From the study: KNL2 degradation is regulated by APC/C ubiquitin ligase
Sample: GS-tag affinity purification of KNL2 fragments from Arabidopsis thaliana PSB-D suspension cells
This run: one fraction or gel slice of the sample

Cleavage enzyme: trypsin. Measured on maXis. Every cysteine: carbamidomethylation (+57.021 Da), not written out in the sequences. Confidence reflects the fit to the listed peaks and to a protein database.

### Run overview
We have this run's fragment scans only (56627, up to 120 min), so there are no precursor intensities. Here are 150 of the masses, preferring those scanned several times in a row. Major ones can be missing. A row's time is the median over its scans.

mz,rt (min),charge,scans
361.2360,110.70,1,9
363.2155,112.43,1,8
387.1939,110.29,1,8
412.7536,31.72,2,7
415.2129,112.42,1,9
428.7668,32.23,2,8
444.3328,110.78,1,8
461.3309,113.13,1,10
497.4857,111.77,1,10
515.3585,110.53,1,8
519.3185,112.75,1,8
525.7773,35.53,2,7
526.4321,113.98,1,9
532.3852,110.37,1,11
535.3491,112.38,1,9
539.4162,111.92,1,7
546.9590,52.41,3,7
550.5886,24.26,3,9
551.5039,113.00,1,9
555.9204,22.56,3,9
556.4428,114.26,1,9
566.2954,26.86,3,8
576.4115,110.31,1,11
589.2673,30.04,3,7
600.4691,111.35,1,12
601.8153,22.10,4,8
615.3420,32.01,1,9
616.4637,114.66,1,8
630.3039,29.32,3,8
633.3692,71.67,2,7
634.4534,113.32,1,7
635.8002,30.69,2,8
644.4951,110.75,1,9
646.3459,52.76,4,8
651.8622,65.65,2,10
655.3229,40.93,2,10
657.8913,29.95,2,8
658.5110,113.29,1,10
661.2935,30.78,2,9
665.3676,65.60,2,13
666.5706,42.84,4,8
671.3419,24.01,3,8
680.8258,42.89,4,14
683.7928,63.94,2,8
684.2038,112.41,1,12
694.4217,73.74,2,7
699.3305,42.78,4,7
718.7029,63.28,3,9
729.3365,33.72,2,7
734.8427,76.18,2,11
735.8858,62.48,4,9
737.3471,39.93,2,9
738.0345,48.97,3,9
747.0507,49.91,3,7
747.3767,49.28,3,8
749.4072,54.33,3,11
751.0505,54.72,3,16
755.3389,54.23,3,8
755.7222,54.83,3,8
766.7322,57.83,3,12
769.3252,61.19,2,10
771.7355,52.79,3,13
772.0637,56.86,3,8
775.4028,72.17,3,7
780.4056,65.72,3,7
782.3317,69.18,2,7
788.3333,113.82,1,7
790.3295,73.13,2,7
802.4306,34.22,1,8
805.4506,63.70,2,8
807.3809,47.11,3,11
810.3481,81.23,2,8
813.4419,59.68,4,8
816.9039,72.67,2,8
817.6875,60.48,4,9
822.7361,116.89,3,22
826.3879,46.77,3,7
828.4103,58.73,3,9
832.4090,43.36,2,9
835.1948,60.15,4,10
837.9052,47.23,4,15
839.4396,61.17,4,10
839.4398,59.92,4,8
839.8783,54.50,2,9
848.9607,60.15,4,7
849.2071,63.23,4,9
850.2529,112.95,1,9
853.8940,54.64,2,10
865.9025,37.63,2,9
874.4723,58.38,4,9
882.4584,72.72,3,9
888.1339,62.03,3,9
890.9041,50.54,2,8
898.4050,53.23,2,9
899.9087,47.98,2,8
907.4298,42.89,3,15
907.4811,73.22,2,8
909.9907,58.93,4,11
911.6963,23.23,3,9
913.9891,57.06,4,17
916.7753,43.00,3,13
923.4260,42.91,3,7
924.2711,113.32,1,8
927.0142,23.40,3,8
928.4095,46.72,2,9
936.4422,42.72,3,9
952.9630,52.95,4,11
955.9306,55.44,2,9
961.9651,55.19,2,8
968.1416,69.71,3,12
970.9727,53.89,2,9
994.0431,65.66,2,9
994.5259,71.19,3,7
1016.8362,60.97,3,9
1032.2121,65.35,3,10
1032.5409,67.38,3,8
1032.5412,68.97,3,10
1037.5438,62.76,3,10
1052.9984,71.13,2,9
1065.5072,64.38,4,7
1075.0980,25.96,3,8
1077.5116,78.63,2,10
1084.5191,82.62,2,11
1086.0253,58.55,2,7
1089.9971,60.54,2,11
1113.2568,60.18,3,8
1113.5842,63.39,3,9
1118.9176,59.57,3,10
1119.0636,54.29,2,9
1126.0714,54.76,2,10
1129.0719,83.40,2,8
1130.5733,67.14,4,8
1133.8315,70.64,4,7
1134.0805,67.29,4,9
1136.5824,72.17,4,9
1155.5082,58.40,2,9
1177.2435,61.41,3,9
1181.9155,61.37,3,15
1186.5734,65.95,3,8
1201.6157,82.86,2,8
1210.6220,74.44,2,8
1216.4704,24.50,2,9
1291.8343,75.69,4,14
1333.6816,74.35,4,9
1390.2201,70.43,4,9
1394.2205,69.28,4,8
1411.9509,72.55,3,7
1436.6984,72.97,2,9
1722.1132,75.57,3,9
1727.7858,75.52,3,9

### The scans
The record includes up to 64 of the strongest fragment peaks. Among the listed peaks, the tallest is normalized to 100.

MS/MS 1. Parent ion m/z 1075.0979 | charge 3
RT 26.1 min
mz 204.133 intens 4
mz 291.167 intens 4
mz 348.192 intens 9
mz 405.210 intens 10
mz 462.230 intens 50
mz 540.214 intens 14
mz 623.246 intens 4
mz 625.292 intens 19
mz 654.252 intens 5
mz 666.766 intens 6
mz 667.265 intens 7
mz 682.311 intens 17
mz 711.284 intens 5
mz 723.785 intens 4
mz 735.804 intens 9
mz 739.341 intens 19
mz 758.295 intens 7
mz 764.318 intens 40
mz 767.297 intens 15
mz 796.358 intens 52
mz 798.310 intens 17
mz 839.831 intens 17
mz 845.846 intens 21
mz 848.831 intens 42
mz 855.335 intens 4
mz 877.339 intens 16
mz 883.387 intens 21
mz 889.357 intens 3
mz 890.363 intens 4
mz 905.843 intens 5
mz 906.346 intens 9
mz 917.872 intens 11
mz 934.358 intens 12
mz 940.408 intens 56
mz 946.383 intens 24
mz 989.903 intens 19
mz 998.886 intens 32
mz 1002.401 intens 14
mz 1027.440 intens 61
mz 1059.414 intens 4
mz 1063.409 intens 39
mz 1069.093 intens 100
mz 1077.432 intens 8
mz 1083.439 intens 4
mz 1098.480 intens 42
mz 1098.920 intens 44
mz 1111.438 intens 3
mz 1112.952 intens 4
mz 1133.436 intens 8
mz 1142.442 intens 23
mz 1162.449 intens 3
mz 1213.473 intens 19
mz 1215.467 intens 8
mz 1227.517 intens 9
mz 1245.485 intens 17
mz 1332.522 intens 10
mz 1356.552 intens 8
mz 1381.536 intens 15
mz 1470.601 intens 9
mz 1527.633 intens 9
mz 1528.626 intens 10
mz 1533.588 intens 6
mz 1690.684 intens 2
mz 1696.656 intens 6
Possible peptides:
* GGSGGSHGGGSGFGGESGGSYGGGEEASGSGGGYGGGSGK (99%)
Protein: Keratin, type I cytoskeletal 9 (KRT9, P35527, Homo sapiens) (or a close relative), a common contaminant
Marked peaks:
mz 204.133 intens 4 y2
mz 291.167 intens 4 y3
mz 348.192 intens 9 y4
mz 405.210 intens 10 y5
mz 462.230 intens 50 y6
mz 540.214 intens 14 b7
mz 623.246 intens 4 b16(2+)
mz 625.292 intens 19 y7
mz 654.252 intens 5 b9
mz 666.766 intens 6 b17(2+)
mz 667.265 intens 7 b17(2+) iso1
mz 682.311 intens 17 y8
mz 711.284 intens 5 b10
mz 723.785 intens 4 b19(2+)
mz 735.804 intens 9 y18(2+)
mz 739.341 intens 19 y9
mz 758.295 intens 7 b20-H2O(2+)
mz 764.318 intens 40 y19(2+)
mz 767.297 intens 15 b20(2+)
mz 796.358 intens 52 y10
mz 798.310 intens 17 b11
mz 839.831 intens 17 b21-H2O(2+)
mz 845.846 intens 21 y20(2+)
mz 848.831 intens 42 b21(2+)
mz 855.335 intens 4 b12
mz 877.339 intens 16 b22(2+)
mz 883.387 intens 21 y11
mz 889.357 intens 3 y21(2+)
mz 890.363 intens 4 n/a
mz 905.843 intens 5 b23(2+)
mz 906.346 intens 9 b23(2+) iso1
mz 917.872 intens 11 y22(2+)
mz 934.358 intens 12 b24(2+)
mz 940.408 intens 56 y12
mz 946.383 intens 24 y23(2+)
mz 989.903 intens 19 y24(2+)
mz 998.886 intens 32 b25(2+)
mz 1002.401 intens 14 b13
mz 1027.440 intens 61 y13
mz 1059.414 intens 4 b14
mz 1063.409 intens 39 b26(2+)
mz 1069.093 intens 100 prec-H2O(3+)
mz 1077.432 intens 8 n/a
mz 1083.439 intens 4 n/a
mz 1098.480 intens 42 y14
mz 1098.920 intens 44 b27(2+)
mz 1111.438 intens 3 y27(2+)
mz 1112.952 intens 4 n/a
mz 1133.436 intens 8 b28-H2O(2+)
mz 1142.442 intens 23 b28(2+)
mz 1162.449 intens 3 n/a
mz 1213.473 intens 19 y29(2+)
mz 1215.467 intens 8 n/a
mz 1227.517 intens 9 y15
mz 1245.485 intens 17 b16
mz 1332.522 intens 10 b17
mz 1356.552 intens 8 y16
mz 1381.536 intens 15 b34(2+)
mz 1470.601 intens 9 y18
mz 1527.633 intens 9 y19
mz 1528.626 intens 10 y19 iso1
mz 1533.588 intens 6 b20
mz 1690.684 intens 2 y20
mz 1696.656 intens 6 b21

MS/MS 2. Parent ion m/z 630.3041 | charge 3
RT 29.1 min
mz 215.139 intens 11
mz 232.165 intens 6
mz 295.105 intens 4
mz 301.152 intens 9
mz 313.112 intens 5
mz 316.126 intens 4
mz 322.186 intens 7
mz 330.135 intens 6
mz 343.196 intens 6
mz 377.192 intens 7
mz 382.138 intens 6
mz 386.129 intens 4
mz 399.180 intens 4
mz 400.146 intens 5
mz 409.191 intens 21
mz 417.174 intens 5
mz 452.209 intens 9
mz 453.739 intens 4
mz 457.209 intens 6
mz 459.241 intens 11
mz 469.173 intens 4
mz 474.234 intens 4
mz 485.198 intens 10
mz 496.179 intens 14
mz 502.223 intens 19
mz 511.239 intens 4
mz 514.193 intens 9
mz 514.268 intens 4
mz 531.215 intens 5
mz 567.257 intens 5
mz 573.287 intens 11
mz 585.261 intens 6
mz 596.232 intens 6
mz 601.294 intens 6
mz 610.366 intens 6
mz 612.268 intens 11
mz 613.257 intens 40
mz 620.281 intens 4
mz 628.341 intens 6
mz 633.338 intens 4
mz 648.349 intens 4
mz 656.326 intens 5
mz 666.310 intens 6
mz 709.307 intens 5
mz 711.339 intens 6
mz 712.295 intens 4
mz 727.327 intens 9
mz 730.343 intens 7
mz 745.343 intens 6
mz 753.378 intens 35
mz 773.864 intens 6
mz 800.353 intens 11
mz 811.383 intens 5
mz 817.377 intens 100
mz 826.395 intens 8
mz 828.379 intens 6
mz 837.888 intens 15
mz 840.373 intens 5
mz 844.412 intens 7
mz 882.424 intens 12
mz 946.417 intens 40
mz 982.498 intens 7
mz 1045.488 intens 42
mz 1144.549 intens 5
Possible peptides:
* TLQSNSNVVEPM[Oxidation]NHFR (99%)
Protein: Kinetochore-associated protein KNL-2 homolog (KNL2, F4KCE9)
Marked peaks:
mz 215.139 intens 11 b2
mz 232.165 intens 6 n/a
mz 295.105 intens 4 n/a
mz 301.152 intens 9 int. SNV
mz 313.112 intens 5 n/a
mz 316.126 intens 4 int. NSN
mz 322.186 intens 7 y2
mz 330.135 intens 6 n/a
mz 343.196 intens 6 b3
mz 377.192 intens 7 y6-CH4SO(2+)
mz 382.138 intens 6 n/a
mz 386.129 intens 4 n/a
mz 399.180 intens 4 int. NHF
mz 400.146 intens 5 n/a
mz 409.191 intens 21 y6(2+)
mz 417.174 intens 5 int. QSNS
mz 452.209 intens 9 n/a
mz 453.739 intens 4 n/a
mz 457.209 intens 6 n/a
mz 459.241 intens 11 y3
mz 469.173 intens 4 n/a
mz 474.234 intens 4 n/a
mz 485.198 intens 10 n/a
mz 496.179 intens 14 n/a
mz 502.223 intens 19 n/a
mz 511.239 intens 4 n/a
mz 514.193 intens 9 n/a
mz 514.268 intens 4 n/a
mz 531.215 intens 5 n/a
mz 567.257 intens 5 n/a
mz 573.287 intens 11 y4
mz 585.261 intens 6 n/a
mz 596.232 intens 6 n/a
mz 601.294 intens 6 n/a
mz 610.366 intens 6 n/a
mz 612.268 intens 11 n/a
mz 613.257 intens 40 n/a
mz 620.281 intens 4 n/a
mz 628.341 intens 6 n/a
mz 633.338 intens 4 n/a
mz 648.349 intens 4 n/a
mz 656.326 intens 5 y5-CH4SO
mz 666.310 intens 6 n/a
mz 709.307 intens 5 n/a
mz 711.339 intens 6 n/a
mz 712.295 intens 4 n/a
mz 727.327 intens 9 b7-H2O
mz 730.343 intens 7 y12(2+)
mz 745.343 intens 6 b7
mz 753.378 intens 35 y6-CH4SO
mz 773.864 intens 6 y13(2+)
mz 800.353 intens 11 y6-NH3
mz 811.383 intens 5 n/a
mz 817.377 intens 100 y6
mz 826.395 intens 8 b8-H2O
mz 828.379 intens 6 n/a
mz 837.888 intens 15 y14(2+)
mz 840.373 intens 5 n/a
mz 844.412 intens 7 b8
mz 882.424 intens 12 y7-CH4SO
mz 946.417 intens 40 y7
mz 982.498 intens 7 n/a
mz 1045.488 intens 42 y8
mz 1144.549 intens 5 y9

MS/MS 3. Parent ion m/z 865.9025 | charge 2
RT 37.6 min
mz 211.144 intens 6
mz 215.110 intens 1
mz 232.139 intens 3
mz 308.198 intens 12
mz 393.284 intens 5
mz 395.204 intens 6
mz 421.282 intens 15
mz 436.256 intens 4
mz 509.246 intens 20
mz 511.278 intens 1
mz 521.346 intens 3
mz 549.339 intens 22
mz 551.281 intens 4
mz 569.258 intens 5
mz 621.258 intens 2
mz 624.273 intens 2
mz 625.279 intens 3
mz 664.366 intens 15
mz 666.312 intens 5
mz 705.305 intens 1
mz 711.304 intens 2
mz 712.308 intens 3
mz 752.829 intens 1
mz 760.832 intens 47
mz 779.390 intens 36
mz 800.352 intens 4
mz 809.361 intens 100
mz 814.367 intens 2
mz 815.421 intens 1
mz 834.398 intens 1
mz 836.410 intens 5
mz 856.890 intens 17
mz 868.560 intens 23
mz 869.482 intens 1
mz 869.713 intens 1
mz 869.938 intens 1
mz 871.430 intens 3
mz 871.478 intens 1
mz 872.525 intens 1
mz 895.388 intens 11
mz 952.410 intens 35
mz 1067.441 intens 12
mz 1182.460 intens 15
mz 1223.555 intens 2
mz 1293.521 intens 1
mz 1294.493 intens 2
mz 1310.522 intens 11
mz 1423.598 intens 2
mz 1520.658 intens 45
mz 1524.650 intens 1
Possible peptides:
* LPPLQDDGPSSDNYGR (99%)
Protein: DEAD-box ATP-dependent RNA helicase 3, chloroplastic (RH3, Q8L7S8)
Marked peaks:
mz 211.144 intens 6 b2
mz 215.110 intens 1 y2-NH3
mz 232.139 intens 3 y2
mz 308.198 intens 12 b3
mz 393.284 intens 5 a4
mz 395.204 intens 6 y3
mz 421.282 intens 15 b4
mz 436.256 intens 4 int. PPLQ
mz 509.246 intens 20 y4
mz 511.278 intens 1 n/a
mz 521.346 intens 3 a5
mz 549.339 intens 22 b5
mz 551.281 intens 4 int. PPLQD
mz 569.258 intens 5 int. PLQDD
mz 621.258 intens 2 n/a
mz 624.273 intens 2 y5
mz 625.279 intens 3 n/a
mz 664.366 intens 15 b6
mz 666.312 intens 5 int. PPLQDD
mz 705.305 intens 1 n/a
mz 711.304 intens 2 y6
mz 712.308 intens 3 y13(2+)
mz 752.829 intens 1 n/a
mz 760.832 intens 47 y14(2+)
mz 779.390 intens 36 b7
mz 800.352 intens 4 y15-H2O(2+)
mz 809.361 intens 100 y15(2+)
mz 814.367 intens 2 n/a
mz 815.421 intens 1 n/a
mz 834.398 intens 1 n/a
mz 836.410 intens 5 b8
mz 856.890 intens 17 prec-H2O(2+)
mz 868.560 intens 23 n/a
mz 869.482 intens 1 n/a
mz 869.713 intens 1 n/a
mz 869.938 intens 1 n/a
mz 871.430 intens 3 n/a
mz 871.478 intens 1 n/a
mz 872.525 intens 1 n/a
mz 895.388 intens 11 y8
mz 952.410 intens 35 y9
mz 1067.441 intens 12 y10
mz 1182.460 intens 15 y11
mz 1223.555 intens 2 n/a
mz 1293.521 intens 1 n/a
mz 1294.493 intens 2 n/a
mz 1310.522 intens 11 y12
mz 1423.598 intens 2 y13
mz 1520.658 intens 45 y14
mz 1524.650 intens 1 n/a

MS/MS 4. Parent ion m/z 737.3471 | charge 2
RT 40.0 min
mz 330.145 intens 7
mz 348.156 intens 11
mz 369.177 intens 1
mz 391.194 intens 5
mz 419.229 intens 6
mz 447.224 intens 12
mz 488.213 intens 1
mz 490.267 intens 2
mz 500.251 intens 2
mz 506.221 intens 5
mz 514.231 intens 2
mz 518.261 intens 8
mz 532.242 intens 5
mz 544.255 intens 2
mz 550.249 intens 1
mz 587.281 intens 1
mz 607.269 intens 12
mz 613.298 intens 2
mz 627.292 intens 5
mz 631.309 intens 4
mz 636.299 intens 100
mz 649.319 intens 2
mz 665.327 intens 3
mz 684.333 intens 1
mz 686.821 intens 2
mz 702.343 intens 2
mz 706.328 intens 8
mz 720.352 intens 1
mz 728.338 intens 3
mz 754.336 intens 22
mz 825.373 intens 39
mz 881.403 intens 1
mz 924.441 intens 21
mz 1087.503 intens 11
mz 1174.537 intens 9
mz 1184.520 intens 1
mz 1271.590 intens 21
Possible peptides:
* TTPSYVAFTDSER (99%)
Protein: Heat shock 70 kDa protein 1 (HSP70-1, P22953) (or a close relative)
Marked peaks:
mz 330.145 intens 7 int. PSY-H2O
mz 348.156 intens 11 int. PSY
mz 369.177 intens 1 b4-H2O
mz 391.194 intens 5 y3
mz 419.229 intens 6 int. VAFT
mz 447.224 intens 12 int. PSYV
mz 488.213 intens 1 y4-H2O
mz 490.267 intens 2 n/a
mz 500.251 intens 2 n/a
mz 506.221 intens 5 y4
mz 514.231 intens 2 n/a
mz 518.261 intens 8 int. PSYVA
mz 532.242 intens 5 b5-H2O
mz 544.255 intens 2 y9(2+)
mz 550.249 intens 1 b5
mz 587.281 intens 1 n/a
mz 607.269 intens 12 y5
mz 613.298 intens 2 n/a
mz 627.292 intens 5 y11-H2O(2+)
mz 631.309 intens 4 b6-H2O
mz 636.299 intens 100 y11(2+)
mz 649.319 intens 2 b6
mz 665.327 intens 3 int. PSYVAF
mz 684.333 intens 1 n/a
mz 686.821 intens 2 y12(2+)
mz 702.343 intens 2 b7-H2O
mz 706.328 intens 8 n/a
mz 720.352 intens 1 b7
mz 728.338 intens 3 prec-H2O(2+)
mz 754.336 intens 22 y6
mz 825.373 intens 39 y7
mz 881.403 intens 1 n/a
mz 924.441 intens 21 y8
mz 1087.503 intens 11 y9
mz 1174.537 intens 9 y10
mz 1184.520 intens 1 n/a
mz 1271.590 intens 21 y11

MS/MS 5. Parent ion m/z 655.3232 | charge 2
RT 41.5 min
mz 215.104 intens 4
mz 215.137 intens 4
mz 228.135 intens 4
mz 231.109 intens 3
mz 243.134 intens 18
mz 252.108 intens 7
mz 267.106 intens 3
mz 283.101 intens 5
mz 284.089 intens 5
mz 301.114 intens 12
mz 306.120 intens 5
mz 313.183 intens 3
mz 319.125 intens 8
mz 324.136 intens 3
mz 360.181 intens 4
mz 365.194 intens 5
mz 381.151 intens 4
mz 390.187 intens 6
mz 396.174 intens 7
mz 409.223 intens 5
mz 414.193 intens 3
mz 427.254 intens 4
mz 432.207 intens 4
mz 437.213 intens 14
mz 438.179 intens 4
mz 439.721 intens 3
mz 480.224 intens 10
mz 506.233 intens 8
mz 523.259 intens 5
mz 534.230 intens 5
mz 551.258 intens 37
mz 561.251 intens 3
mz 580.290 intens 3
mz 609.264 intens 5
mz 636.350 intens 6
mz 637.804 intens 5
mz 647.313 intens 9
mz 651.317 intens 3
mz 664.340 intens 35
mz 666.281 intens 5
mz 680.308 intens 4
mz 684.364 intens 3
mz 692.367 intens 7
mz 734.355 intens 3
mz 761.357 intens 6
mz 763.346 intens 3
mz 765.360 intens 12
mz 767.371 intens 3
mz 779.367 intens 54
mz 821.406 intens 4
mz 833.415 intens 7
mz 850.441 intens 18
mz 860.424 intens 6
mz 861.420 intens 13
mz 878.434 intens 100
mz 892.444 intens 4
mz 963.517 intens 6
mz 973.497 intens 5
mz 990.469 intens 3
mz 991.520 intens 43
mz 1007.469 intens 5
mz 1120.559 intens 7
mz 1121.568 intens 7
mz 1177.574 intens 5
Possible peptides:
* LGEHNIDVLEGN (99%)
Protein: Trypsin (P00761, Sus scrofa), a common contaminant
Marked peaks:
mz 215.104 intens 4 int. DV
mz 215.137 intens 4 int. LE-CO
mz 228.135 intens 4 int. NI
mz 231.109 intens 3 n/a
mz 243.134 intens 18 int. LE
mz 252.108 intens 7 int. HN
mz 267.106 intens 3 int. EH
mz 283.101 intens 5 n/a
mz 284.089 intens 5 n/a
mz 301.114 intens 12 y3-H2O
mz 306.120 intens 5 n/a
mz 313.183 intens 3 n/a
mz 319.125 intens 8 y3
mz 324.136 intens 3 n/a
mz 360.181 intens 4 n/a
mz 365.194 intens 5 int. HNI
mz 381.151 intens 4 int. EHN
mz 390.187 intens 6 b7(2+)
mz 396.174 intens 7 n/a
mz 409.223 intens 5 n/a
mz 414.193 intens 3 y4-H2O
mz 427.254 intens 4 n/a
mz 432.207 intens 4 y4
mz 437.213 intens 14 b4
mz 438.179 intens 4 n/a
mz 439.721 intens 3 b8(2+)
mz 480.224 intens 10 n/a
mz 506.233 intens 8 n/a
mz 523.259 intens 5 a5
mz 534.230 intens 5 b5-NH3
mz 551.258 intens 37 b5
mz 561.251 intens 3 n/a
mz 580.290 intens 3 b11-H2O(2+)
mz 609.264 intens 5 n/a
mz 636.350 intens 6 n/a
mz 637.804 intens 5 n/a
mz 647.313 intens 9 b6-NH3
mz 651.317 intens 3 n/a
mz 664.340 intens 35 b6
mz 666.281 intens 5 n/a
mz 680.308 intens 4 n/a
mz 684.364 intens 3 n/a
mz 692.367 intens 7 n/a
mz 734.355 intens 3 n/a
mz 761.357 intens 6 b7-H2O
mz 763.346 intens 3 n/a
mz 765.360 intens 12 n/a
mz 767.371 intens 3 n/a
mz 779.367 intens 54 b7
mz 821.406 intens 4 n/a
mz 833.415 intens 7 n/a
mz 850.441 intens 18 a8
mz 860.424 intens 6 b8-H2O
mz 861.420 intens 13 n/a
mz 878.434 intens 100 b8
mz 892.444 intens 4 n/a
mz 963.517 intens 6 a9
mz 973.497 intens 5 n/a
mz 990.469 intens 3 n/a
mz 991.520 intens 43 b9
mz 1007.469 intens 5 n/a
mz 1120.559 intens 7 b10
mz 1121.568 intens 7 b10 iso1
mz 1177.574 intens 5 b11

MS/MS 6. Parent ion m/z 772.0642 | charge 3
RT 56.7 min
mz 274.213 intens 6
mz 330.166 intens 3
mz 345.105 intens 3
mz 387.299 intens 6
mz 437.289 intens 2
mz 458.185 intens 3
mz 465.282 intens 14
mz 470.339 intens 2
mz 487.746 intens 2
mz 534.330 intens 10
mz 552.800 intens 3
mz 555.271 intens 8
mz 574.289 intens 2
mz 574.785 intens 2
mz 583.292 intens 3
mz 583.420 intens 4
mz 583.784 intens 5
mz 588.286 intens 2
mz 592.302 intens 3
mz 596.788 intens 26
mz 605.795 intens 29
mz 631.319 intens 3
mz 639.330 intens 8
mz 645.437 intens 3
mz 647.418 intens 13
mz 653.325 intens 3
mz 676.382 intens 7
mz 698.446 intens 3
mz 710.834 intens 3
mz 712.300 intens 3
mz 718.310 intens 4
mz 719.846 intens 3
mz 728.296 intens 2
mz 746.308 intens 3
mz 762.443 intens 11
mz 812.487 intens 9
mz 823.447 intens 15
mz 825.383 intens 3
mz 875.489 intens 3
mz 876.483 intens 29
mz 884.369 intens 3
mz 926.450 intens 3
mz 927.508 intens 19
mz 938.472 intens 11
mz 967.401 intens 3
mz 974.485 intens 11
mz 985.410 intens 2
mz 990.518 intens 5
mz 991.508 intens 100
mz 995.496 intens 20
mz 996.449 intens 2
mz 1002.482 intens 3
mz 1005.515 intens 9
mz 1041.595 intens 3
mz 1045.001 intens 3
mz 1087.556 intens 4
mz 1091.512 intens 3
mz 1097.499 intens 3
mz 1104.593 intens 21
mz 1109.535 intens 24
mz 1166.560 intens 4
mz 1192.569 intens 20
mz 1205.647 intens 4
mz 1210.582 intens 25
Possible peptides:
* NYAGVFTDAGLTLKTSQGLETQ (60%)
* anything else (40%)
Protein: Complement C3 (C3, Q2UVX4, Bos taurus), a common contaminant, if the peptide is right
Marked peaks:
mz 274.213 intens 6 n/a
mz 330.166 intens 3 n/a
mz 345.105 intens 3 n/a
mz 387.299 intens 6 n/a
mz 437.289 intens 2 n/a
mz 458.185 intens 3 n/a
mz 465.282 intens 14 n/a
mz 470.339 intens 2 n/a
mz 487.746 intens 2 y9-NH3(2+)
mz 534.330 intens 10 n/a
mz 552.800 intens 3 y10(2+)
mz 555.271 intens 8 n/a
mz 574.289 intens 2 n/a
mz 574.785 intens 2 n/a
mz 583.292 intens 3 n/a
mz 583.420 intens 4 n/a
mz 583.784 intens 5 n/a
mz 588.286 intens 2 n/a
mz 592.302 intens 3 n/a
mz 596.788 intens 26 n/a
mz 605.795 intens 29 n/a
mz 631.319 intens 3 n/a
mz 639.330 intens 8 n/a
mz 645.437 intens 3 n/a
mz 647.418 intens 13 n/a
mz 653.325 intens 3 n/a
mz 676.382 intens 7 n/a
mz 698.446 intens 3 n/a
mz 710.834 intens 3 n/a
mz 712.300 intens 3 n/a
mz 718.310 intens 4 n/a
mz 719.846 intens 3 n/a
mz 728.296 intens 2 n/a
mz 746.308 intens 3 n/a
mz 762.443 intens 11 n/a
mz 812.487 intens 9 n/a
mz 823.447 intens 15 n/a
mz 825.383 intens 3 n/a
mz 875.489 intens 3 n/a
mz 876.483 intens 29 n/a
mz 884.369 intens 3 n/a
mz 926.450 intens 3 n/a
mz 927.508 intens 19 n/a
mz 938.472 intens 11 n/a
mz 967.401 intens 3 n/a
mz 974.485 intens 11 y9-NH3
mz 985.410 intens 2 n/a
mz 990.518 intens 5 n/a
mz 991.508 intens 100 y9
mz 995.496 intens 20 n/a
mz 996.449 intens 2 b10
mz 1002.482 intens 3 n/a
mz 1005.515 intens 9 n/a
mz 1041.595 intens 3 n/a
mz 1045.001 intens 3 n/a
mz 1087.556 intens 4 n/a
mz 1091.512 intens 3 b11-H2O
mz 1097.499 intens 3 n/a
mz 1104.593 intens 21 y10
mz 1109.535 intens 24 b11
mz 1166.560 intens 4 n/a
mz 1192.569 intens 20 b12-H2O
mz 1205.647 intens 4 y11
mz 1210.582 intens 25 b12

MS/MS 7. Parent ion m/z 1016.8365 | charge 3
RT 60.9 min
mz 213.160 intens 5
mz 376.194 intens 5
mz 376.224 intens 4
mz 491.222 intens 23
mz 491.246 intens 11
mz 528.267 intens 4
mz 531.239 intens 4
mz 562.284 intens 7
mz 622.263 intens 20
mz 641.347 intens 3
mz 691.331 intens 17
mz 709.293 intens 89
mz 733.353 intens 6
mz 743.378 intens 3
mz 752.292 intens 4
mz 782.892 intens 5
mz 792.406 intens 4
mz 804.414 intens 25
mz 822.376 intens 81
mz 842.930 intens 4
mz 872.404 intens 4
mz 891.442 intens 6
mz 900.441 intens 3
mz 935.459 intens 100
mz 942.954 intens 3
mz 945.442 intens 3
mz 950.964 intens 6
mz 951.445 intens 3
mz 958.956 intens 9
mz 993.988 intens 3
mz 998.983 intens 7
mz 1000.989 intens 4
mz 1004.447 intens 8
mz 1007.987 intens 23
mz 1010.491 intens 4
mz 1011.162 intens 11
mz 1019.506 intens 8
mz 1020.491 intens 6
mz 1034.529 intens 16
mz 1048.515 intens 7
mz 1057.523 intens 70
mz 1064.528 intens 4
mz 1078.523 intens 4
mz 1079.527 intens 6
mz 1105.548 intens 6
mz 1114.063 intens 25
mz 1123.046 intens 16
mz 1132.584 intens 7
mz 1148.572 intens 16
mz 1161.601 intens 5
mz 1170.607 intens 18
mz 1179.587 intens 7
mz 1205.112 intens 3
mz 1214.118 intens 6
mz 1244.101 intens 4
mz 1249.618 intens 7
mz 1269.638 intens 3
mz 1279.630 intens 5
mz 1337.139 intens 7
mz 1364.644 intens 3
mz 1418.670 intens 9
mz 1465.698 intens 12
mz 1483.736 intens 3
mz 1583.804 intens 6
Possible peptides:
* VLYDAEISQIHQSVTDTNVILSMDNSR (99%)
Protein: Keratin, type II cytoskeletal 2 epidermal (KRT2, P35908, Homo sapiens) (or a close relative), a common contaminant
Marked peaks:
mz 213.160 intens 5 b2
mz 376.194 intens 5 y3
mz 376.224 intens 4 b3
mz 491.222 intens 23 y4
mz 491.246 intens 11 b4
mz 528.267 intens 4 n/a
mz 531.239 intens 4 n/a
mz 562.284 intens 7 b5
mz 622.263 intens 20 y5
mz 641.347 intens 3 n/a
mz 691.331 intens 17 b6
mz 709.293 intens 89 y6
mz 733.353 intens 6 y13(2+)
mz 743.378 intens 3 n/a
mz 752.292 intens 4 n/a
mz 782.892 intens 5 y14(2+)
mz 792.406 intens 4 b14(2+)
mz 804.414 intens 25 b7
mz 822.376 intens 81 y7
mz 842.930 intens 4 b15(2+)
mz 872.404 intens 4 n/a
mz 891.442 intens 6 b8
mz 900.441 intens 3 b16(2+)
mz 935.459 intens 100 y8
mz 942.954 intens 3 n/a
mz 945.442 intens 3 n/a
mz 950.964 intens 6 b17(2+)
mz 951.445 intens 3 n/a
mz 958.956 intens 9 y17(2+)
mz 993.988 intens 3 n/a
mz 998.983 intens 7 b18-H2O(2+)
mz 1000.989 intens 4 n/a
mz 1004.447 intens 8 n/a
mz 1007.987 intens 23 b18(2+)
mz 1010.491 intens 4 n/a
mz 1011.162 intens 11 prec-NH3(3+)
mz 1019.506 intens 8 b9
mz 1020.491 intens 6 n/a
mz 1034.529 intens 16 y9
mz 1048.515 intens 7 b19-H2O(2+)
mz 1057.523 intens 70 b19(2+)
mz 1064.528 intens 4 n/a
mz 1078.523 intens 4 n/a
mz 1079.527 intens 6 y19(2+)
mz 1105.548 intens 6 b20-NH3(2+)
mz 1114.063 intens 25 b20(2+)
mz 1123.046 intens 16 y20(2+)
mz 1132.584 intens 7 b10
mz 1148.572 intens 16 y10
mz 1161.601 intens 5 b21-H2O(2+)
mz 1170.607 intens 18 b21(2+)
mz 1179.587 intens 7 y21(2+)
mz 1205.112 intens 3 b22-H2O(2+)
mz 1214.118 intens 6 b22(2+)
mz 1244.101 intens 4 y22(2+)
mz 1249.618 intens 7 y11
mz 1269.638 intens 3 b11
mz 1279.630 intens 5 b23(2+)
mz 1337.139 intens 7 b24(2+)
mz 1364.644 intens 3 y12
mz 1418.670 intens 9 y25(2+)
mz 1465.698 intens 12 y13
mz 1483.736 intens 3 n/a
mz 1583.804 intens 6 b14

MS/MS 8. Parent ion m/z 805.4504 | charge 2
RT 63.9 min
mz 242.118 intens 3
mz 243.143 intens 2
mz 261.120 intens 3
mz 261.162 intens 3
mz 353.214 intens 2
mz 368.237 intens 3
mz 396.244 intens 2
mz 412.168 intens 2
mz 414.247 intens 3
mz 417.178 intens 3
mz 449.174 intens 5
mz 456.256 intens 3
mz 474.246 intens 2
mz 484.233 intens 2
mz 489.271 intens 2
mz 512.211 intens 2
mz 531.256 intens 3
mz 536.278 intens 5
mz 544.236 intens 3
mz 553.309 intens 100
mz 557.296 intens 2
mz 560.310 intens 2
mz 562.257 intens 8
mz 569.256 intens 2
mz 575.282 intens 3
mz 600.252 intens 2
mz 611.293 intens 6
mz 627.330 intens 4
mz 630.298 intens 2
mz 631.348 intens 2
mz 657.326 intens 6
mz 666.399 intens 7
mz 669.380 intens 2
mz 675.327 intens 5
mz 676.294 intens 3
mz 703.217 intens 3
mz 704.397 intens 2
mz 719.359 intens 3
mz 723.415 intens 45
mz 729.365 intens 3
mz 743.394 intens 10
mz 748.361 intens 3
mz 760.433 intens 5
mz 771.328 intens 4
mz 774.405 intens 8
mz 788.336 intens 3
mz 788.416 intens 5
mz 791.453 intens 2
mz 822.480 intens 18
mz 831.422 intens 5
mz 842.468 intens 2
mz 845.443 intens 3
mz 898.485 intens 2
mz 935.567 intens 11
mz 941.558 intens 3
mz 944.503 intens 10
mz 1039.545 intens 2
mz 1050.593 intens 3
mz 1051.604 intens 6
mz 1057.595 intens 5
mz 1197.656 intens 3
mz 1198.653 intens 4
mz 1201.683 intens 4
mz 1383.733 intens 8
Possible peptides:
* LLGEFDLVGIPPSPR (99%)
Protein: Heat shock 70 kDa protein 10, mitochondrial (HSP70-10, Q9LDZ0)
Marked peaks:
mz 242.118 intens 3 n/a
mz 243.143 intens 2 n/a
mz 261.120 intens 3 n/a
mz 261.162 intens 3 n/a
mz 353.214 intens 2 n/a
mz 368.237 intens 3 n/a
mz 396.244 intens 2 n/a
mz 412.168 intens 2 n/a
mz 414.247 intens 3 n/a
mz 417.178 intens 3 n/a
mz 449.174 intens 5 n/a
mz 456.256 intens 3 y4
mz 474.246 intens 2 n/a
mz 484.233 intens 2 n/a
mz 489.271 intens 2 n/a
mz 512.211 intens 2 n/a
mz 531.256 intens 3 n/a
mz 536.278 intens 5 y5-NH3
mz 544.236 intens 3 n/a
mz 553.309 intens 100 y5
mz 557.296 intens 2 n/a
mz 560.310 intens 2 b5
mz 562.257 intens 8 n/a
mz 569.256 intens 2 n/a
mz 575.282 intens 3 n/a
mz 600.252 intens 2 n/a
mz 611.293 intens 6 n/a
mz 627.330 intens 4 n/a
mz 630.298 intens 2 n/a
mz 631.348 intens 2 n/a
mz 657.326 intens 6 b6-H2O
mz 666.399 intens 7 y6
mz 669.380 intens 2 n/a
mz 675.327 intens 5 b6
mz 676.294 intens 3 n/a
mz 703.217 intens 3 n/a
mz 704.397 intens 2 n/a
mz 719.359 intens 3 n/a
mz 723.415 intens 45 y7
mz 729.365 intens 3 n/a
mz 743.394 intens 10 n/a
mz 748.361 intens 3 n/a
mz 760.433 intens 5 n/a
mz 771.328 intens 4 n/a
mz 774.405 intens 8 n/a
mz 788.336 intens 3 n/a
mz 788.416 intens 5 b7
mz 791.453 intens 2 n/a
mz 822.480 intens 18 y8
mz 831.422 intens 5 n/a
mz 842.468 intens 2 n/a
mz 845.443 intens 3 n/a
mz 898.485 intens 2 n/a
mz 935.567 intens 11 y9
mz 941.558 intens 3 n/a
mz 944.503 intens 10 b9
mz 1039.545 intens 2 n/a
mz 1050.593 intens 3 y10
mz 1051.604 intens 6 n/a
mz 1057.595 intens 5 b10
mz 1197.656 intens 3 y11
mz 1198.653 intens 4 y11 iso1
mz 1201.683 intens 4 n/a
mz 1383.733 intens 8 y13

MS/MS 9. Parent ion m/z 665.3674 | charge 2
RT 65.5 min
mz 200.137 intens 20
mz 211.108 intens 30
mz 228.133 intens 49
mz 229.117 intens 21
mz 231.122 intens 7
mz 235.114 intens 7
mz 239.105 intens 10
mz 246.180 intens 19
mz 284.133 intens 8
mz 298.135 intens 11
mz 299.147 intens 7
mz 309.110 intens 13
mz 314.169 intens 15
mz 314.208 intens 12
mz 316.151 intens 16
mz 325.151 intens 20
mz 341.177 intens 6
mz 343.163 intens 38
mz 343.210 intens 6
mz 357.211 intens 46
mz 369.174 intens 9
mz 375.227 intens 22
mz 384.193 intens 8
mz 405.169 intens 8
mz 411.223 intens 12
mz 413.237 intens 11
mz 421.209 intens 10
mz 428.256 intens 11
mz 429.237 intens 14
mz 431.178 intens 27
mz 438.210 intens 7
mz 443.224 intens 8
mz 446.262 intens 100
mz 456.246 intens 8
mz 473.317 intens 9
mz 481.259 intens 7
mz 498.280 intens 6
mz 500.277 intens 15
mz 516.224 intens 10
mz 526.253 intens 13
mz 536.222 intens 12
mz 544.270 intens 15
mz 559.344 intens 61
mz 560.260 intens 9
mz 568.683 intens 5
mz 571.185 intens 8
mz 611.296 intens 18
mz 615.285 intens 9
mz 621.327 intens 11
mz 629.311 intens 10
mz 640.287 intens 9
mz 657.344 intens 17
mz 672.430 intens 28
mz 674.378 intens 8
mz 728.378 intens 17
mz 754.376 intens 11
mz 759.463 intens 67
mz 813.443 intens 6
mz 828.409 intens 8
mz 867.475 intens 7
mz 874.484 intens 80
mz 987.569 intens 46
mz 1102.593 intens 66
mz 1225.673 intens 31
Possible peptides:
* NLDLDSIIAEVK (99%)
Protein: Keratin, type II cytoskeletal 6A (KRT6A, P02538, Homo sapiens) (or a close relative), a common contaminant
Marked peaks:
mz 200.137 intens 20 a2
mz 211.108 intens 30 b2-NH3
mz 228.133 intens 49 b2
mz 229.117 intens 21 int. LD
mz 231.122 intens 7 n/a
mz 235.114 intens 7 n/a
mz 239.105 intens 10 n/a
mz 246.180 intens 19 y2
mz 284.133 intens 8 n/a
mz 298.135 intens 11 n/a
mz 299.147 intens 7 n/a
mz 309.110 intens 13 n/a
mz 314.169 intens 15 int. IAE
mz 314.208 intens 12 int. SII
mz 316.151 intens 16 int. LDS
mz 325.151 intens 20 b3-H2O
mz 341.177 intens 6 n/a
mz 343.163 intens 38 b3
mz 343.210 intens 6 n/a
mz 357.211 intens 46 y3-H2O
mz 369.174 intens 9 n/a
mz 375.227 intens 22 y3
mz 384.193 intens 8 n/a
mz 405.169 intens 8 n/a
mz 411.223 intens 12 n/a
mz 413.237 intens 11 int. IAEV
mz 421.209 intens 10 n/a
mz 428.256 intens 11 y4-H2O
mz 429.237 intens 14 y4-NH3
mz 431.178 intens 27 int. DLDS
mz 438.210 intens 7 n/a
mz 443.224 intens 8 n/a
mz 446.262 intens 100 y4
mz 456.246 intens 8 b4
mz 473.317 intens 9 n/a
mz 481.259 intens 7 n/a
mz 498.280 intens 6 n/a
mz 500.277 intens 15 n/a
mz 516.224 intens 10 n/a
mz 526.253 intens 13 n/a
mz 536.222 intens 12 n/a
mz 544.270 intens 15 n/a
mz 559.344 intens 61 y5
mz 560.260 intens 9 n/a
mz 568.683 intens 5 n/a
mz 571.185 intens 8 n/a
mz 611.296 intens 18 n/a
mz 615.285 intens 9 n/a
mz 621.327 intens 11 n/a
mz 629.311 intens 10 n/a
mz 640.287 intens 9 b6-H2O
mz 657.344 intens 17 n/a
mz 672.430 intens 28 y6
mz 674.378 intens 8 n/a
mz 728.378 intens 17 n/a
mz 754.376 intens 11 b7-NH3
mz 759.463 intens 67 y7
mz 813.443 intens 6 n/a
mz 828.409 intens 8 n/a
mz 867.475 intens 7 n/a
mz 874.484 intens 80 y8
mz 987.569 intens 46 y9
mz 1102.593 intens 66 y10
mz 1225.673 intens 31 n/a

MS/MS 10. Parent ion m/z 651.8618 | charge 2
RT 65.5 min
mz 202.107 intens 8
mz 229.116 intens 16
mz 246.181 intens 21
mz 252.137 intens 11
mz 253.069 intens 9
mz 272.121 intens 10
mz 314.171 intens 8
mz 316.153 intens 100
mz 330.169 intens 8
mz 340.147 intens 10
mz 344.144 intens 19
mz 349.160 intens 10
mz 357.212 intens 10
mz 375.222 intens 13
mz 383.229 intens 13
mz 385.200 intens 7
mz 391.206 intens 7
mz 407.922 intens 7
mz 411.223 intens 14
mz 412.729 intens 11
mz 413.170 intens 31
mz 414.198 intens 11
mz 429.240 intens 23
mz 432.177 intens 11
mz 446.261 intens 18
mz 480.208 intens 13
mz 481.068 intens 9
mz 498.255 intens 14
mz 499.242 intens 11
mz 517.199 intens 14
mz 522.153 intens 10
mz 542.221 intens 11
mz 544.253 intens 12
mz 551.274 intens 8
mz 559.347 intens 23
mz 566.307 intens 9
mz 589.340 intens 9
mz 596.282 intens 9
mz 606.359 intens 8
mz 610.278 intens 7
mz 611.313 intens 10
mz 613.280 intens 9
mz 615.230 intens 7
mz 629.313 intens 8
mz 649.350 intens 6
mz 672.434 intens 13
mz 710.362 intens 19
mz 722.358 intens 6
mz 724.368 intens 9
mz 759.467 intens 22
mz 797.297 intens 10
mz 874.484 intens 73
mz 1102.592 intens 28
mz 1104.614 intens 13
Possible peptides:
* SLDLDSIIAEVK (99%)
Protein: Keratin, type II cytoskeletal 1 (KRT1, P04264, Homo sapiens) (or a close relative), a common contaminant
Marked peaks:
mz 202.107 intens 8 n/a
mz 229.116 intens 16 int. LD
mz 246.181 intens 21 y2
mz 252.137 intens 11 n/a
mz 253.069 intens 9 n/a
mz 272.121 intens 10 n/a
mz 314.171 intens 8 int. IAE
mz 316.153 intens 100 b3
mz 330.169 intens 8 n/a
mz 340.147 intens 10 n/a
mz 344.144 intens 19 int. DLD
mz 349.160 intens 10 n/a
mz 357.212 intens 10 y3-H2O
mz 375.222 intens 13 y3
mz 383.229 intens 13 n/a
mz 385.200 intens 7 n/a
mz 391.206 intens 7 n/a
mz 407.922 intens 7 n/a
mz 411.223 intens 14 b4-H2O
mz 412.729 intens 11 n/a
mz 413.170 intens 31 n/a
mz 414.198 intens 11 n/a
mz 429.240 intens 23 b4
mz 432.177 intens 11 n/a
mz 446.261 intens 18 y4
mz 480.208 intens 13 n/a
mz 481.068 intens 9 n/a
mz 498.255 intens 14 n/a
mz 499.242 intens 11 n/a
mz 517.199 intens 14 n/a
mz 522.153 intens 10 n/a
mz 542.221 intens 11 n/a
mz 544.253 intens 12 b5
mz 551.274 intens 8 n/a
mz 559.347 intens 23 y5
mz 566.307 intens 9 n/a
mz 589.340 intens 9 n/a
mz 596.282 intens 9 n/a
mz 606.359 intens 8 n/a
mz 610.278 intens 7 n/a
mz 611.313 intens 10 n/a
mz 613.280 intens 9 b6-H2O
mz 615.230 intens 7 n/a
mz 629.313 intens 8 n/a
mz 649.350 intens 6 n/a
mz 672.434 intens 13 y6
mz 710.362 intens 19 n/a
mz 722.358 intens 6 n/a
mz 724.368 intens 9 n/a
mz 759.467 intens 22 y7
mz 797.297 intens 10 n/a
mz 874.484 intens 73 y8
mz 1102.592 intens 28 y10
mz 1104.614 intens 13 n/a

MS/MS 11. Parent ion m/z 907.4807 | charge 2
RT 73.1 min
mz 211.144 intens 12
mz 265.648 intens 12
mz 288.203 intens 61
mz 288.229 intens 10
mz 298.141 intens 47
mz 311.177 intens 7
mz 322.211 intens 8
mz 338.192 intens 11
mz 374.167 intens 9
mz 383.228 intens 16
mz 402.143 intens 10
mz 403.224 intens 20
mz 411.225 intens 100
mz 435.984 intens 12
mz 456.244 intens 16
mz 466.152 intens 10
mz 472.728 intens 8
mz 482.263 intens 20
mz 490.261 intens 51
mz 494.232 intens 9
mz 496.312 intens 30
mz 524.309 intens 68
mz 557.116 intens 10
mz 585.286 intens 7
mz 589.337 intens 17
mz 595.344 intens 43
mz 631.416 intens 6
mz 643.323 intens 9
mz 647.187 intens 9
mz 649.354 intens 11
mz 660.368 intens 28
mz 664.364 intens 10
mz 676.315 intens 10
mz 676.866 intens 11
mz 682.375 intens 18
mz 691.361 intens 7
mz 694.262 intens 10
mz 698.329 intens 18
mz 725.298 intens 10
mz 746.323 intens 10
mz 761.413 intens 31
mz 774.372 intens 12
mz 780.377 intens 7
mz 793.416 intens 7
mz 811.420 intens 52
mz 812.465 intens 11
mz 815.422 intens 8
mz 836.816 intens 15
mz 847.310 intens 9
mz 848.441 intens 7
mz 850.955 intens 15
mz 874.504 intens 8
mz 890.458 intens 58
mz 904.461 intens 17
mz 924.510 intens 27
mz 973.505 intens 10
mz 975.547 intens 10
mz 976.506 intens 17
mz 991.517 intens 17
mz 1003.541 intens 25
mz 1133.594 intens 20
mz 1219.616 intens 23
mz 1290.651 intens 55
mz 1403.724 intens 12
Possible peptides:
* IPAEIASEIETAVSDLR (98%)
Protein: Heat shock 70 kDa protein 9, mitochondrial (HSP70-9, Q8GUM2)
Marked peaks:
mz 211.144 intens 12 b2
mz 265.648 intens 12 n/a
mz 288.203 intens 61 y2
mz 288.229 intens 10 n/a
mz 298.141 intens 47 int. PAE
mz 311.177 intens 7 n/a
mz 322.211 intens 8 n/a
mz 338.192 intens 11 n/a
mz 374.167 intens 9 n/a
mz 383.228 intens 16 a4
mz 402.143 intens 10 n/a
mz 403.224 intens 20 y3
mz 411.225 intens 100 b4
mz 435.984 intens 12 n/a
mz 456.244 intens 16 n/a
mz 466.152 intens 10 n/a
mz 472.728 intens 8 n/a
mz 482.263 intens 20 int. PAEIA
mz 490.261 intens 51 y4
mz 494.232 intens 9 n/a
mz 496.312 intens 30 a5
mz 524.309 intens 68 b5
mz 557.116 intens 10 n/a
mz 585.286 intens 7 n/a
mz 589.337 intens 17 y5
mz 595.344 intens 43 b6
mz 631.416 intens 6 n/a
mz 643.323 intens 9 n/a
mz 647.187 intens 9 n/a
mz 649.354 intens 11 n/a
mz 660.368 intens 28 y6
mz 664.364 intens 10 b7-H2O
mz 676.315 intens 10 n/a
mz 676.866 intens 11 n/a
mz 682.375 intens 18 b7
mz 691.361 intens 7 n/a
mz 694.262 intens 10 n/a
mz 698.329 intens 18 n/a
mz 725.298 intens 10 n/a
mz 746.323 intens 10 n/a
mz 761.413 intens 31 y7
mz 774.372 intens 12 n/a
mz 780.377 intens 7 n/a
mz 793.416 intens 7 b8-H2O
mz 811.420 intens 52 b8
mz 812.465 intens 11 n/a
mz 815.422 intens 8 n/a
mz 836.816 intens 15 n/a
mz 847.310 intens 9 n/a
mz 848.441 intens 7 n/a
mz 850.955 intens 15 n/a
mz 874.504 intens 8 n/a
mz 890.458 intens 58 y8
mz 904.461 intens 17 n/a
mz 924.510 intens 27 b9
mz 973.505 intens 10 n/a
mz 975.547 intens 10 n/a
mz 976.506 intens 17 n/a
mz 991.517 intens 17 n/a
mz 1003.541 intens 25 y9
mz 1133.594 intens 20 n/a
mz 1219.616 intens 23 y11
mz 1290.651 intens 55 y12
mz 1403.724 intens 12 y13

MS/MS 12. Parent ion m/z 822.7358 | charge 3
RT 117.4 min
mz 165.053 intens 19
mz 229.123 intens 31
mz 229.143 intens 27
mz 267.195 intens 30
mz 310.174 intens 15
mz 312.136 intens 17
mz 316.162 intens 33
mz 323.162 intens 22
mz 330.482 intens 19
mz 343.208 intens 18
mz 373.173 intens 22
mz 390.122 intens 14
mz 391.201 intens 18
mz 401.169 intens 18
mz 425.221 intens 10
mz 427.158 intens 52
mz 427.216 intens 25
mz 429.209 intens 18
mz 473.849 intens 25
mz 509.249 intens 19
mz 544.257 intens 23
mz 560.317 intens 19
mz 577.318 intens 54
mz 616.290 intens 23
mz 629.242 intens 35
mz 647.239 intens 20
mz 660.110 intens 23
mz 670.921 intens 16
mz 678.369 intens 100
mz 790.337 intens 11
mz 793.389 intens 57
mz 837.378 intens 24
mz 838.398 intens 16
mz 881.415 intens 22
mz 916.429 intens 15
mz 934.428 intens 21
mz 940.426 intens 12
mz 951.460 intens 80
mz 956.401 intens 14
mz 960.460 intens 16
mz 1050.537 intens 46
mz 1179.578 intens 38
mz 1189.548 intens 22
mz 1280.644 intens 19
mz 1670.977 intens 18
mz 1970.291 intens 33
Possible peptides:
* IDGSGQMAITVDVEVASDTPHPAR (90%)
Protein: Beta-galactosidase (lacZ, P00722, Escherichia coli)
Marked peaks:
mz 165.053 intens 19 n/a
mz 229.123 intens 31 n/a
mz 229.143 intens 27 n/a
mz 267.195 intens 30 n/a
mz 310.174 intens 15 n/a
mz 312.136 intens 17 n/a
mz 316.162 intens 33 n/a
mz 323.162 intens 22 n/a
mz 330.482 intens 19 n/a
mz 343.208 intens 18 y3
mz 373.173 intens 22 b4
mz 390.122 intens 14 n/a
mz 391.201 intens 18 n/a
mz 401.169 intens 18 int. SDTP
mz 425.221 intens 10 n/a
mz 427.158 intens 52 n/a
mz 427.216 intens 25 n/a
mz 429.209 intens 18 n/a
mz 473.849 intens 25 n/a
mz 509.249 intens 19 n/a
mz 544.257 intens 23 n/a
mz 560.317 intens 19 n/a
mz 577.318 intens 54 y5
mz 616.290 intens 23 n/a
mz 629.242 intens 35 n/a
mz 647.239 intens 20 n/a
mz 660.110 intens 23 n/a
mz 670.921 intens 16 n/a
mz 678.369 intens 100 y6
mz 790.337 intens 11 n/a
mz 793.389 intens 57 y7
mz 837.378 intens 24 n/a
mz 838.398 intens 16 n/a
mz 881.415 intens 22 n/a
mz 916.429 intens 15 n/a
mz 934.428 intens 21 y9-NH3
mz 940.426 intens 12 n/a
mz 951.460 intens 80 y9
mz 956.401 intens 14 n/a
mz 960.460 intens 16 n/a
mz 1050.537 intens 46 y10
mz 1179.578 intens 38 y11
mz 1189.548 intens 22 n/a
mz 1280.644 intens 19 n/a
mz 1670.977 intens 18 n/a
mz 1970.291 intens 33 n/a

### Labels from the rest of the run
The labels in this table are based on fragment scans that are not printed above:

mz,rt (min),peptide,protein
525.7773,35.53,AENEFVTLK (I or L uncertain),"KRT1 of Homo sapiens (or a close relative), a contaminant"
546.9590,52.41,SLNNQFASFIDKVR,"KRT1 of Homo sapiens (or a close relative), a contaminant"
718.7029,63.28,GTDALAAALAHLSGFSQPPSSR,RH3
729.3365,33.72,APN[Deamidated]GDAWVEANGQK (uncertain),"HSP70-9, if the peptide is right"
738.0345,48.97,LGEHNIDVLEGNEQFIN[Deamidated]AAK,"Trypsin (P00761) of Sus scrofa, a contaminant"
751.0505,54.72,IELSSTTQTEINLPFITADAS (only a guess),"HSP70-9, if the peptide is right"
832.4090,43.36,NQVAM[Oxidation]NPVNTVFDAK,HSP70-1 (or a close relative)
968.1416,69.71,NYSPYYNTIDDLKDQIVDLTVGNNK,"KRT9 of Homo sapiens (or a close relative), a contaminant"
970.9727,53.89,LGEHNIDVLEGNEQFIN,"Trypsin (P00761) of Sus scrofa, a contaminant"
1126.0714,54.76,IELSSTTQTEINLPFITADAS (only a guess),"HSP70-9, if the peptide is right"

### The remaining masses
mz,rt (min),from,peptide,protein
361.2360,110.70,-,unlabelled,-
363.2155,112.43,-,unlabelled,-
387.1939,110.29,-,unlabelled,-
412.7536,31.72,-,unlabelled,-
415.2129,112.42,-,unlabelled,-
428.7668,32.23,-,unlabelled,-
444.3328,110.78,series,"likely an ethoxylated polymer, in a series 44.026 Da apart in neutral mass",-
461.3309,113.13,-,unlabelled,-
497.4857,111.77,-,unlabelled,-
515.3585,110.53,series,"likely an ethoxylated polymer, in a series 44.026 Da apart in neutral mass",-
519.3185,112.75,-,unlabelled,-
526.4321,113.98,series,"likely an ethoxylated polymer, in a series 44.026 Da apart in neutral mass",-
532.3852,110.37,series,"likely an ethoxylated polymer, in a series 44.026 Da apart in neutral mass",-
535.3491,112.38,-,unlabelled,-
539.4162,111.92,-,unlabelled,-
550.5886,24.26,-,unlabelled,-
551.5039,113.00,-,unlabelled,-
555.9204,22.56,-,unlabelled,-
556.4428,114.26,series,"likely an ethoxylated polymer, in a series 44.026 Da apart in neutral mass",-
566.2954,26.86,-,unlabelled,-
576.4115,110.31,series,"likely an ethoxylated polymer, in a series 44.026 Da apart in neutral mass",-
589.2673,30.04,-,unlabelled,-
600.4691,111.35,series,"likely an ethoxylated polymer, in a series 44.026 Da apart in neutral mass",-
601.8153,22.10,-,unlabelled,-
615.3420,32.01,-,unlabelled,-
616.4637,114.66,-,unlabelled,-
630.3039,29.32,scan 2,TLQSNSNVVEPM[Oxidation]NHFR,KNL2
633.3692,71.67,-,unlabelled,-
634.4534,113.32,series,"likely an ethoxylated polymer, in a series 44.026 Da apart in neutral mass",-
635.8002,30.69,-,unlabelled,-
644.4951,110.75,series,"likely an ethoxylated polymer, in a series 44.026 Da apart in neutral mass",-
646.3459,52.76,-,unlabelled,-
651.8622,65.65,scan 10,SLDLDSIIAEVK,"KRT1 of Homo sapiens (or a close relative), a contaminant"
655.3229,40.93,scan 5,LGEHNIDVLEGN,"Trypsin (P00761) of Sus scrofa, a contaminant"
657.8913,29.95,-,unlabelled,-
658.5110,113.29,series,"likely an ethoxylated polymer, in a series 44.026 Da apart in neutral mass",-
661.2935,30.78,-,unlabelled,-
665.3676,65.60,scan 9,NLDLDSIIAEVK,"KRT6A of Homo sapiens (or a close relative), a contaminant"
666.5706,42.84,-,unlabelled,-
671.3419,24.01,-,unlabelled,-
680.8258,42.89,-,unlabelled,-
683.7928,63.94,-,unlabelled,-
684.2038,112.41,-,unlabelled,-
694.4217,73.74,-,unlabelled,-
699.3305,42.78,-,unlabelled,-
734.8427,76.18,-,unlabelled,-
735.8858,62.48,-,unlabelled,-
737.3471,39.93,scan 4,TTPSYVAFTDSER,HSP70-1 (or a close relative)
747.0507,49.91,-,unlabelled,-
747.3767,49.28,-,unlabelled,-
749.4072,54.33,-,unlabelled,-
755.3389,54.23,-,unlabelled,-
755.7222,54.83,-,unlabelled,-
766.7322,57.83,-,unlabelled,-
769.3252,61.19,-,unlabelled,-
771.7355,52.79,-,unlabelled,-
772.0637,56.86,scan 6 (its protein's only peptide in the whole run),NYAGVFTDAGLTLKTSQGLETQ (uncertain),"C3 of Bos taurus, a contaminant, if the peptide is right (rests on one peptide)"
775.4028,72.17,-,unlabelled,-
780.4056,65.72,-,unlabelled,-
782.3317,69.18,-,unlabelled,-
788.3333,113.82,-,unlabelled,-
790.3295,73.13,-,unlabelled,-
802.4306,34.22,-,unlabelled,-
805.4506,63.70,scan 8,LLGEFDLVGIPPSPR,HSP70-10
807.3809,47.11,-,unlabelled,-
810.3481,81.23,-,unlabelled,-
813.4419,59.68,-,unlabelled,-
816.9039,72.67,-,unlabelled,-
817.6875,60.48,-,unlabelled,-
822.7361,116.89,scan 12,IDGSGQMAITVDVEVASDTPHPAR,lacZ
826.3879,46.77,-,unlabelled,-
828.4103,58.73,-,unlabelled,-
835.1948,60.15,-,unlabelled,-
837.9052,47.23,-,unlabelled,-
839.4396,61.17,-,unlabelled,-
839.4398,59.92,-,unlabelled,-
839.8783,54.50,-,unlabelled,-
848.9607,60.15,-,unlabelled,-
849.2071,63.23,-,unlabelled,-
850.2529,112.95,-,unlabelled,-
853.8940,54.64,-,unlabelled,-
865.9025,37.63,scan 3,LPPLQDDGPSSDNYGR,RH3
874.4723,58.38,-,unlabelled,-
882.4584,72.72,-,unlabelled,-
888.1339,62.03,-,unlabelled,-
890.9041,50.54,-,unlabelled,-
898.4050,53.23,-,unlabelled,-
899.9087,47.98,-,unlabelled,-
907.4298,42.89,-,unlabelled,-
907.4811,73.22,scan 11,IPAEIASEIETAVSDLR,HSP70-9
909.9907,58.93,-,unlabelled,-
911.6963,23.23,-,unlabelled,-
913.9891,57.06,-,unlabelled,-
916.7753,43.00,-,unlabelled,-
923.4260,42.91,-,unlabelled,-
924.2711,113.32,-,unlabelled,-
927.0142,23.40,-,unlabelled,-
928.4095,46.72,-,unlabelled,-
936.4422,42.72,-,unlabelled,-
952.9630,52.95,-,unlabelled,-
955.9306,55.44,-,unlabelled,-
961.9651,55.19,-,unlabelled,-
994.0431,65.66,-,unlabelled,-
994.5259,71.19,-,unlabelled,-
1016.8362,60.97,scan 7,VLYDAEISQIHQSVTDTNVILSMDNSR,"KRT2 of Homo sapiens (or a close relative), a contaminant"
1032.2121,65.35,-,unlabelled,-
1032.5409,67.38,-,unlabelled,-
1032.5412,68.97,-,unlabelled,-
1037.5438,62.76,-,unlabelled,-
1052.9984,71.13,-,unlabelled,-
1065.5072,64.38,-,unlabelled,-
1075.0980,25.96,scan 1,GGSGGSHGGGSGFGGESGGSYGGGEEASGSGGGYGGGSGK,"KRT9 of Homo sapiens (or a close relative), a contaminant"
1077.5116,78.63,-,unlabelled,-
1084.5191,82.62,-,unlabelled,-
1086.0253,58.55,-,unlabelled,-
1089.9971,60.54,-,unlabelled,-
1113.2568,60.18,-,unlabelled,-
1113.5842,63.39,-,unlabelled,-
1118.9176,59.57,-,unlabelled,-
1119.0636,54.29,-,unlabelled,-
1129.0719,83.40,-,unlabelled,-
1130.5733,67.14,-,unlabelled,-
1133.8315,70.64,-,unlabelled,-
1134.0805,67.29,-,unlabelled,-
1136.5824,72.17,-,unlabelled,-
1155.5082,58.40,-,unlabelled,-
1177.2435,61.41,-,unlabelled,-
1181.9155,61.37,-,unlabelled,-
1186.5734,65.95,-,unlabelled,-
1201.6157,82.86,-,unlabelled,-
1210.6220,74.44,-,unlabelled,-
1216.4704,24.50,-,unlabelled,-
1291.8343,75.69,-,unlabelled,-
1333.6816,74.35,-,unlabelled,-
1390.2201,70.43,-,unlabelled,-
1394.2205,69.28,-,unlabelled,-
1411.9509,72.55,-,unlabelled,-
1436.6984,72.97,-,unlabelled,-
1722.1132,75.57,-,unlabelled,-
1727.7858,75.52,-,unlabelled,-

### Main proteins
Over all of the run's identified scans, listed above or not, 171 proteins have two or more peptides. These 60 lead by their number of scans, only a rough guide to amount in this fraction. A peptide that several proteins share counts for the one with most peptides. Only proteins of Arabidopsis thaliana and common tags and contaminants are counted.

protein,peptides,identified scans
"Heat shock 70 kDa protein 1 (HSP70-1, P22953)",43,186
"Keratin, type II cytoskeletal 1 (KRT1, P04264, Homo sapiens), a common contaminant",52,182
"Keratin, type I cytoskeletal 10 (KRT10, P13645, Homo sapiens), a common contaminant",47,158
"Keratin, type I cytoskeletal 9 (KRT9, P35527, Homo sapiens), a common contaminant",45,150
"Trypsin (P00761, Sus scrofa), a common contaminant",23,133
"DEAD-box ATP-dependent RNA helicase 3, chloroplastic (RH3, Q8L7S8)",36,130
"Keratin, type II cytoskeletal 2 epidermal (KRT2, P35908, Homo sapiens), a common contaminant",35,101
"Heat shock 70 kDa protein 9, mitochondrial (HSP70-9, Q8GUM2)",21,87
"Keratin, type II cytoskeletal 6A (KRT6A, P02538, Homo sapiens), a common contaminant",30,81
"Heat shock 70 kDa protein 3 (HSP70-3, O65719)",19,78
"Heat shock 70 kDa protein 7, chloroplastic (HSP70-7, Q9LTX9)",23,73
"SART-1 family protein DOT2 (DOT2, Q9LFE0)",20,68
"Keratin, type I cytoskeletal 14 (KRT14, P02533, Homo sapiens), a common contaminant",24,61
"Heat shock 70 kDa protein BIP2 (BIP2, Q39043)",20,51
"Heat shock 70 kDa protein 10, mitochondrial (HSP70-10, Q9LDZ0)",16,51
"GTPase LSG1-1 (LSG1-1, Q9SHS8)",15,38
"Keratin, type I cytoskeletal 16 (KRT16, P08779, Homo sapiens), a common contaminant",11,36
"Heat shock 70 kDa protein 4 (HSP70-4, Q9LHA8)",11,35
"Protein argonaute 1 (AGO1, O04379)",15,34
"V-type proton ATPase catalytic subunit A (VHA-A, O23654)",16,32
"DEAD-box ATP-dependent RNA helicase 37 (RH37, Q84W89)",14,32
"Coiled-coil domain-containing protein SCD2 (SCD2, Q8RWD5)",13,30
"Protein VAC14 homolog (VAC14, Q9ZU97)",13,30
"Albumin (ALB, P02768, Homo sapiens), a common contaminant",13,29
"Protein TOC75-3, chloroplastic (TOC75-3, Q9STE8)",15,28
"Signal recognition particle subunit SRP72 (At1g67680, Q9FXD4)",12,28
"Eukaryotic translation initiation factor 4B2 (EIF4B2, Q9SAD7)",11,28
"Keratin, type II cytoskeletal 5 (KRT5, P13647, Homo sapiens), a common contaminant",13,27
"Long chain acyl-CoA synthetase 4 (LACS4, Q9T0A0)",13,24
"SEC1 family transport protein SLY1 (SLY1, Q9SL48)",10,23
"Dolichyl-diphosphooligosaccharide--protein glycosyltransferase subunit 2 (RPN2, Q93Z16)",11,22
"SNW/SKI-interacting protein (SKIP, O80653)",9,22
"Heat shock 70 kDa protein 2 (HSP70-2, P22954)",9,22
"Protein SUPPRESSOR OF GENE SILENCING 3 (SGS3, Q9LDX1)",10,21
"Kinetochore-associated protein KNL-2 homolog (KNL2, F4KCE9)",6,21
"Poly [ADP-ribose] polymerase 2 (PARP2, Q11207)",9,20
"Exocyst complex component EXO70A1 (EXO70A1, Q9LZD3)",9,20
"Keratin, type I cytoskeletal 17 (KRT17, Q04695, Homo sapiens), a common contaminant",7,20
"Mitochondrial Rho GTPase 1 (MIRO1, Q8RXF8)",10,19
"Desmoglein-1 (DSG1, Q02413, Homo sapiens), a common contaminant",9,19
"DNA gyrase subunit B, mitochondrial (GYRBM, Q94BZ7)",7,18
"At1g70770 (F15H11.2, Q9S791)",7,18
"PROP1-like PPR domain-containing protein (At1g19520, A0A654ECT9)",10,17
"Twinkle homolog protein, chloroplastic/mitochondrial (At1g30680, B5X582)",9,17
"DUF7081 domain-containing protein (At3g22520, A0A5S9XF08)",9,17
"ABC transporter E family member 2 (ABCE2, Q8LPJ4)",8,17
"DEAD-box ATP-dependent RNA helicase 16 (RH16, Q9SW44)",8,17
"Protein CLMP1 (CLMP1, O48802)",6,16
"Mitochondrial proton/calcium exchanger protein (C24_LOCUS16242, A0A5S9XMC1)",9,15
"Large ribosomal subunit protein mL102 (rPPR5) (At2g37230, Q9ZUU3)",7,15
"Protein HLB1 (HLB1, Q9FHY8)",6,15
"Fatty acid amide hydrolase (FAAH, Q7XJJ7)",6,15
"Microtubule-associated protein 70-3 (MAP70.3, Q9ZUA3)",9,14
"Protein MODIFIER OF SNC1 1 (MOS1, Q9SB63)",8,14
"Conserved oligomeric Golgi complex subunit 6 (AXX17_At1g32370, A0A178WML0)",7,14
"DEAD-box ATP-dependent RNA helicase 14 (RH14, Q8H136)",6,14
"FACT complex subunit SSRP1 (SSRP1, Q05153)",6,13
"ATP-dependent zinc metalloprotease FTSH 4, mitochondrial (FTSH4, O80983)",6,13
"Beta-galactosidase (lacZ, P00722, Escherichia coli)",6,13
"Eukaryotic translation initiation factor 3 subunit D (At5g44320, Q9FKV6)",6,13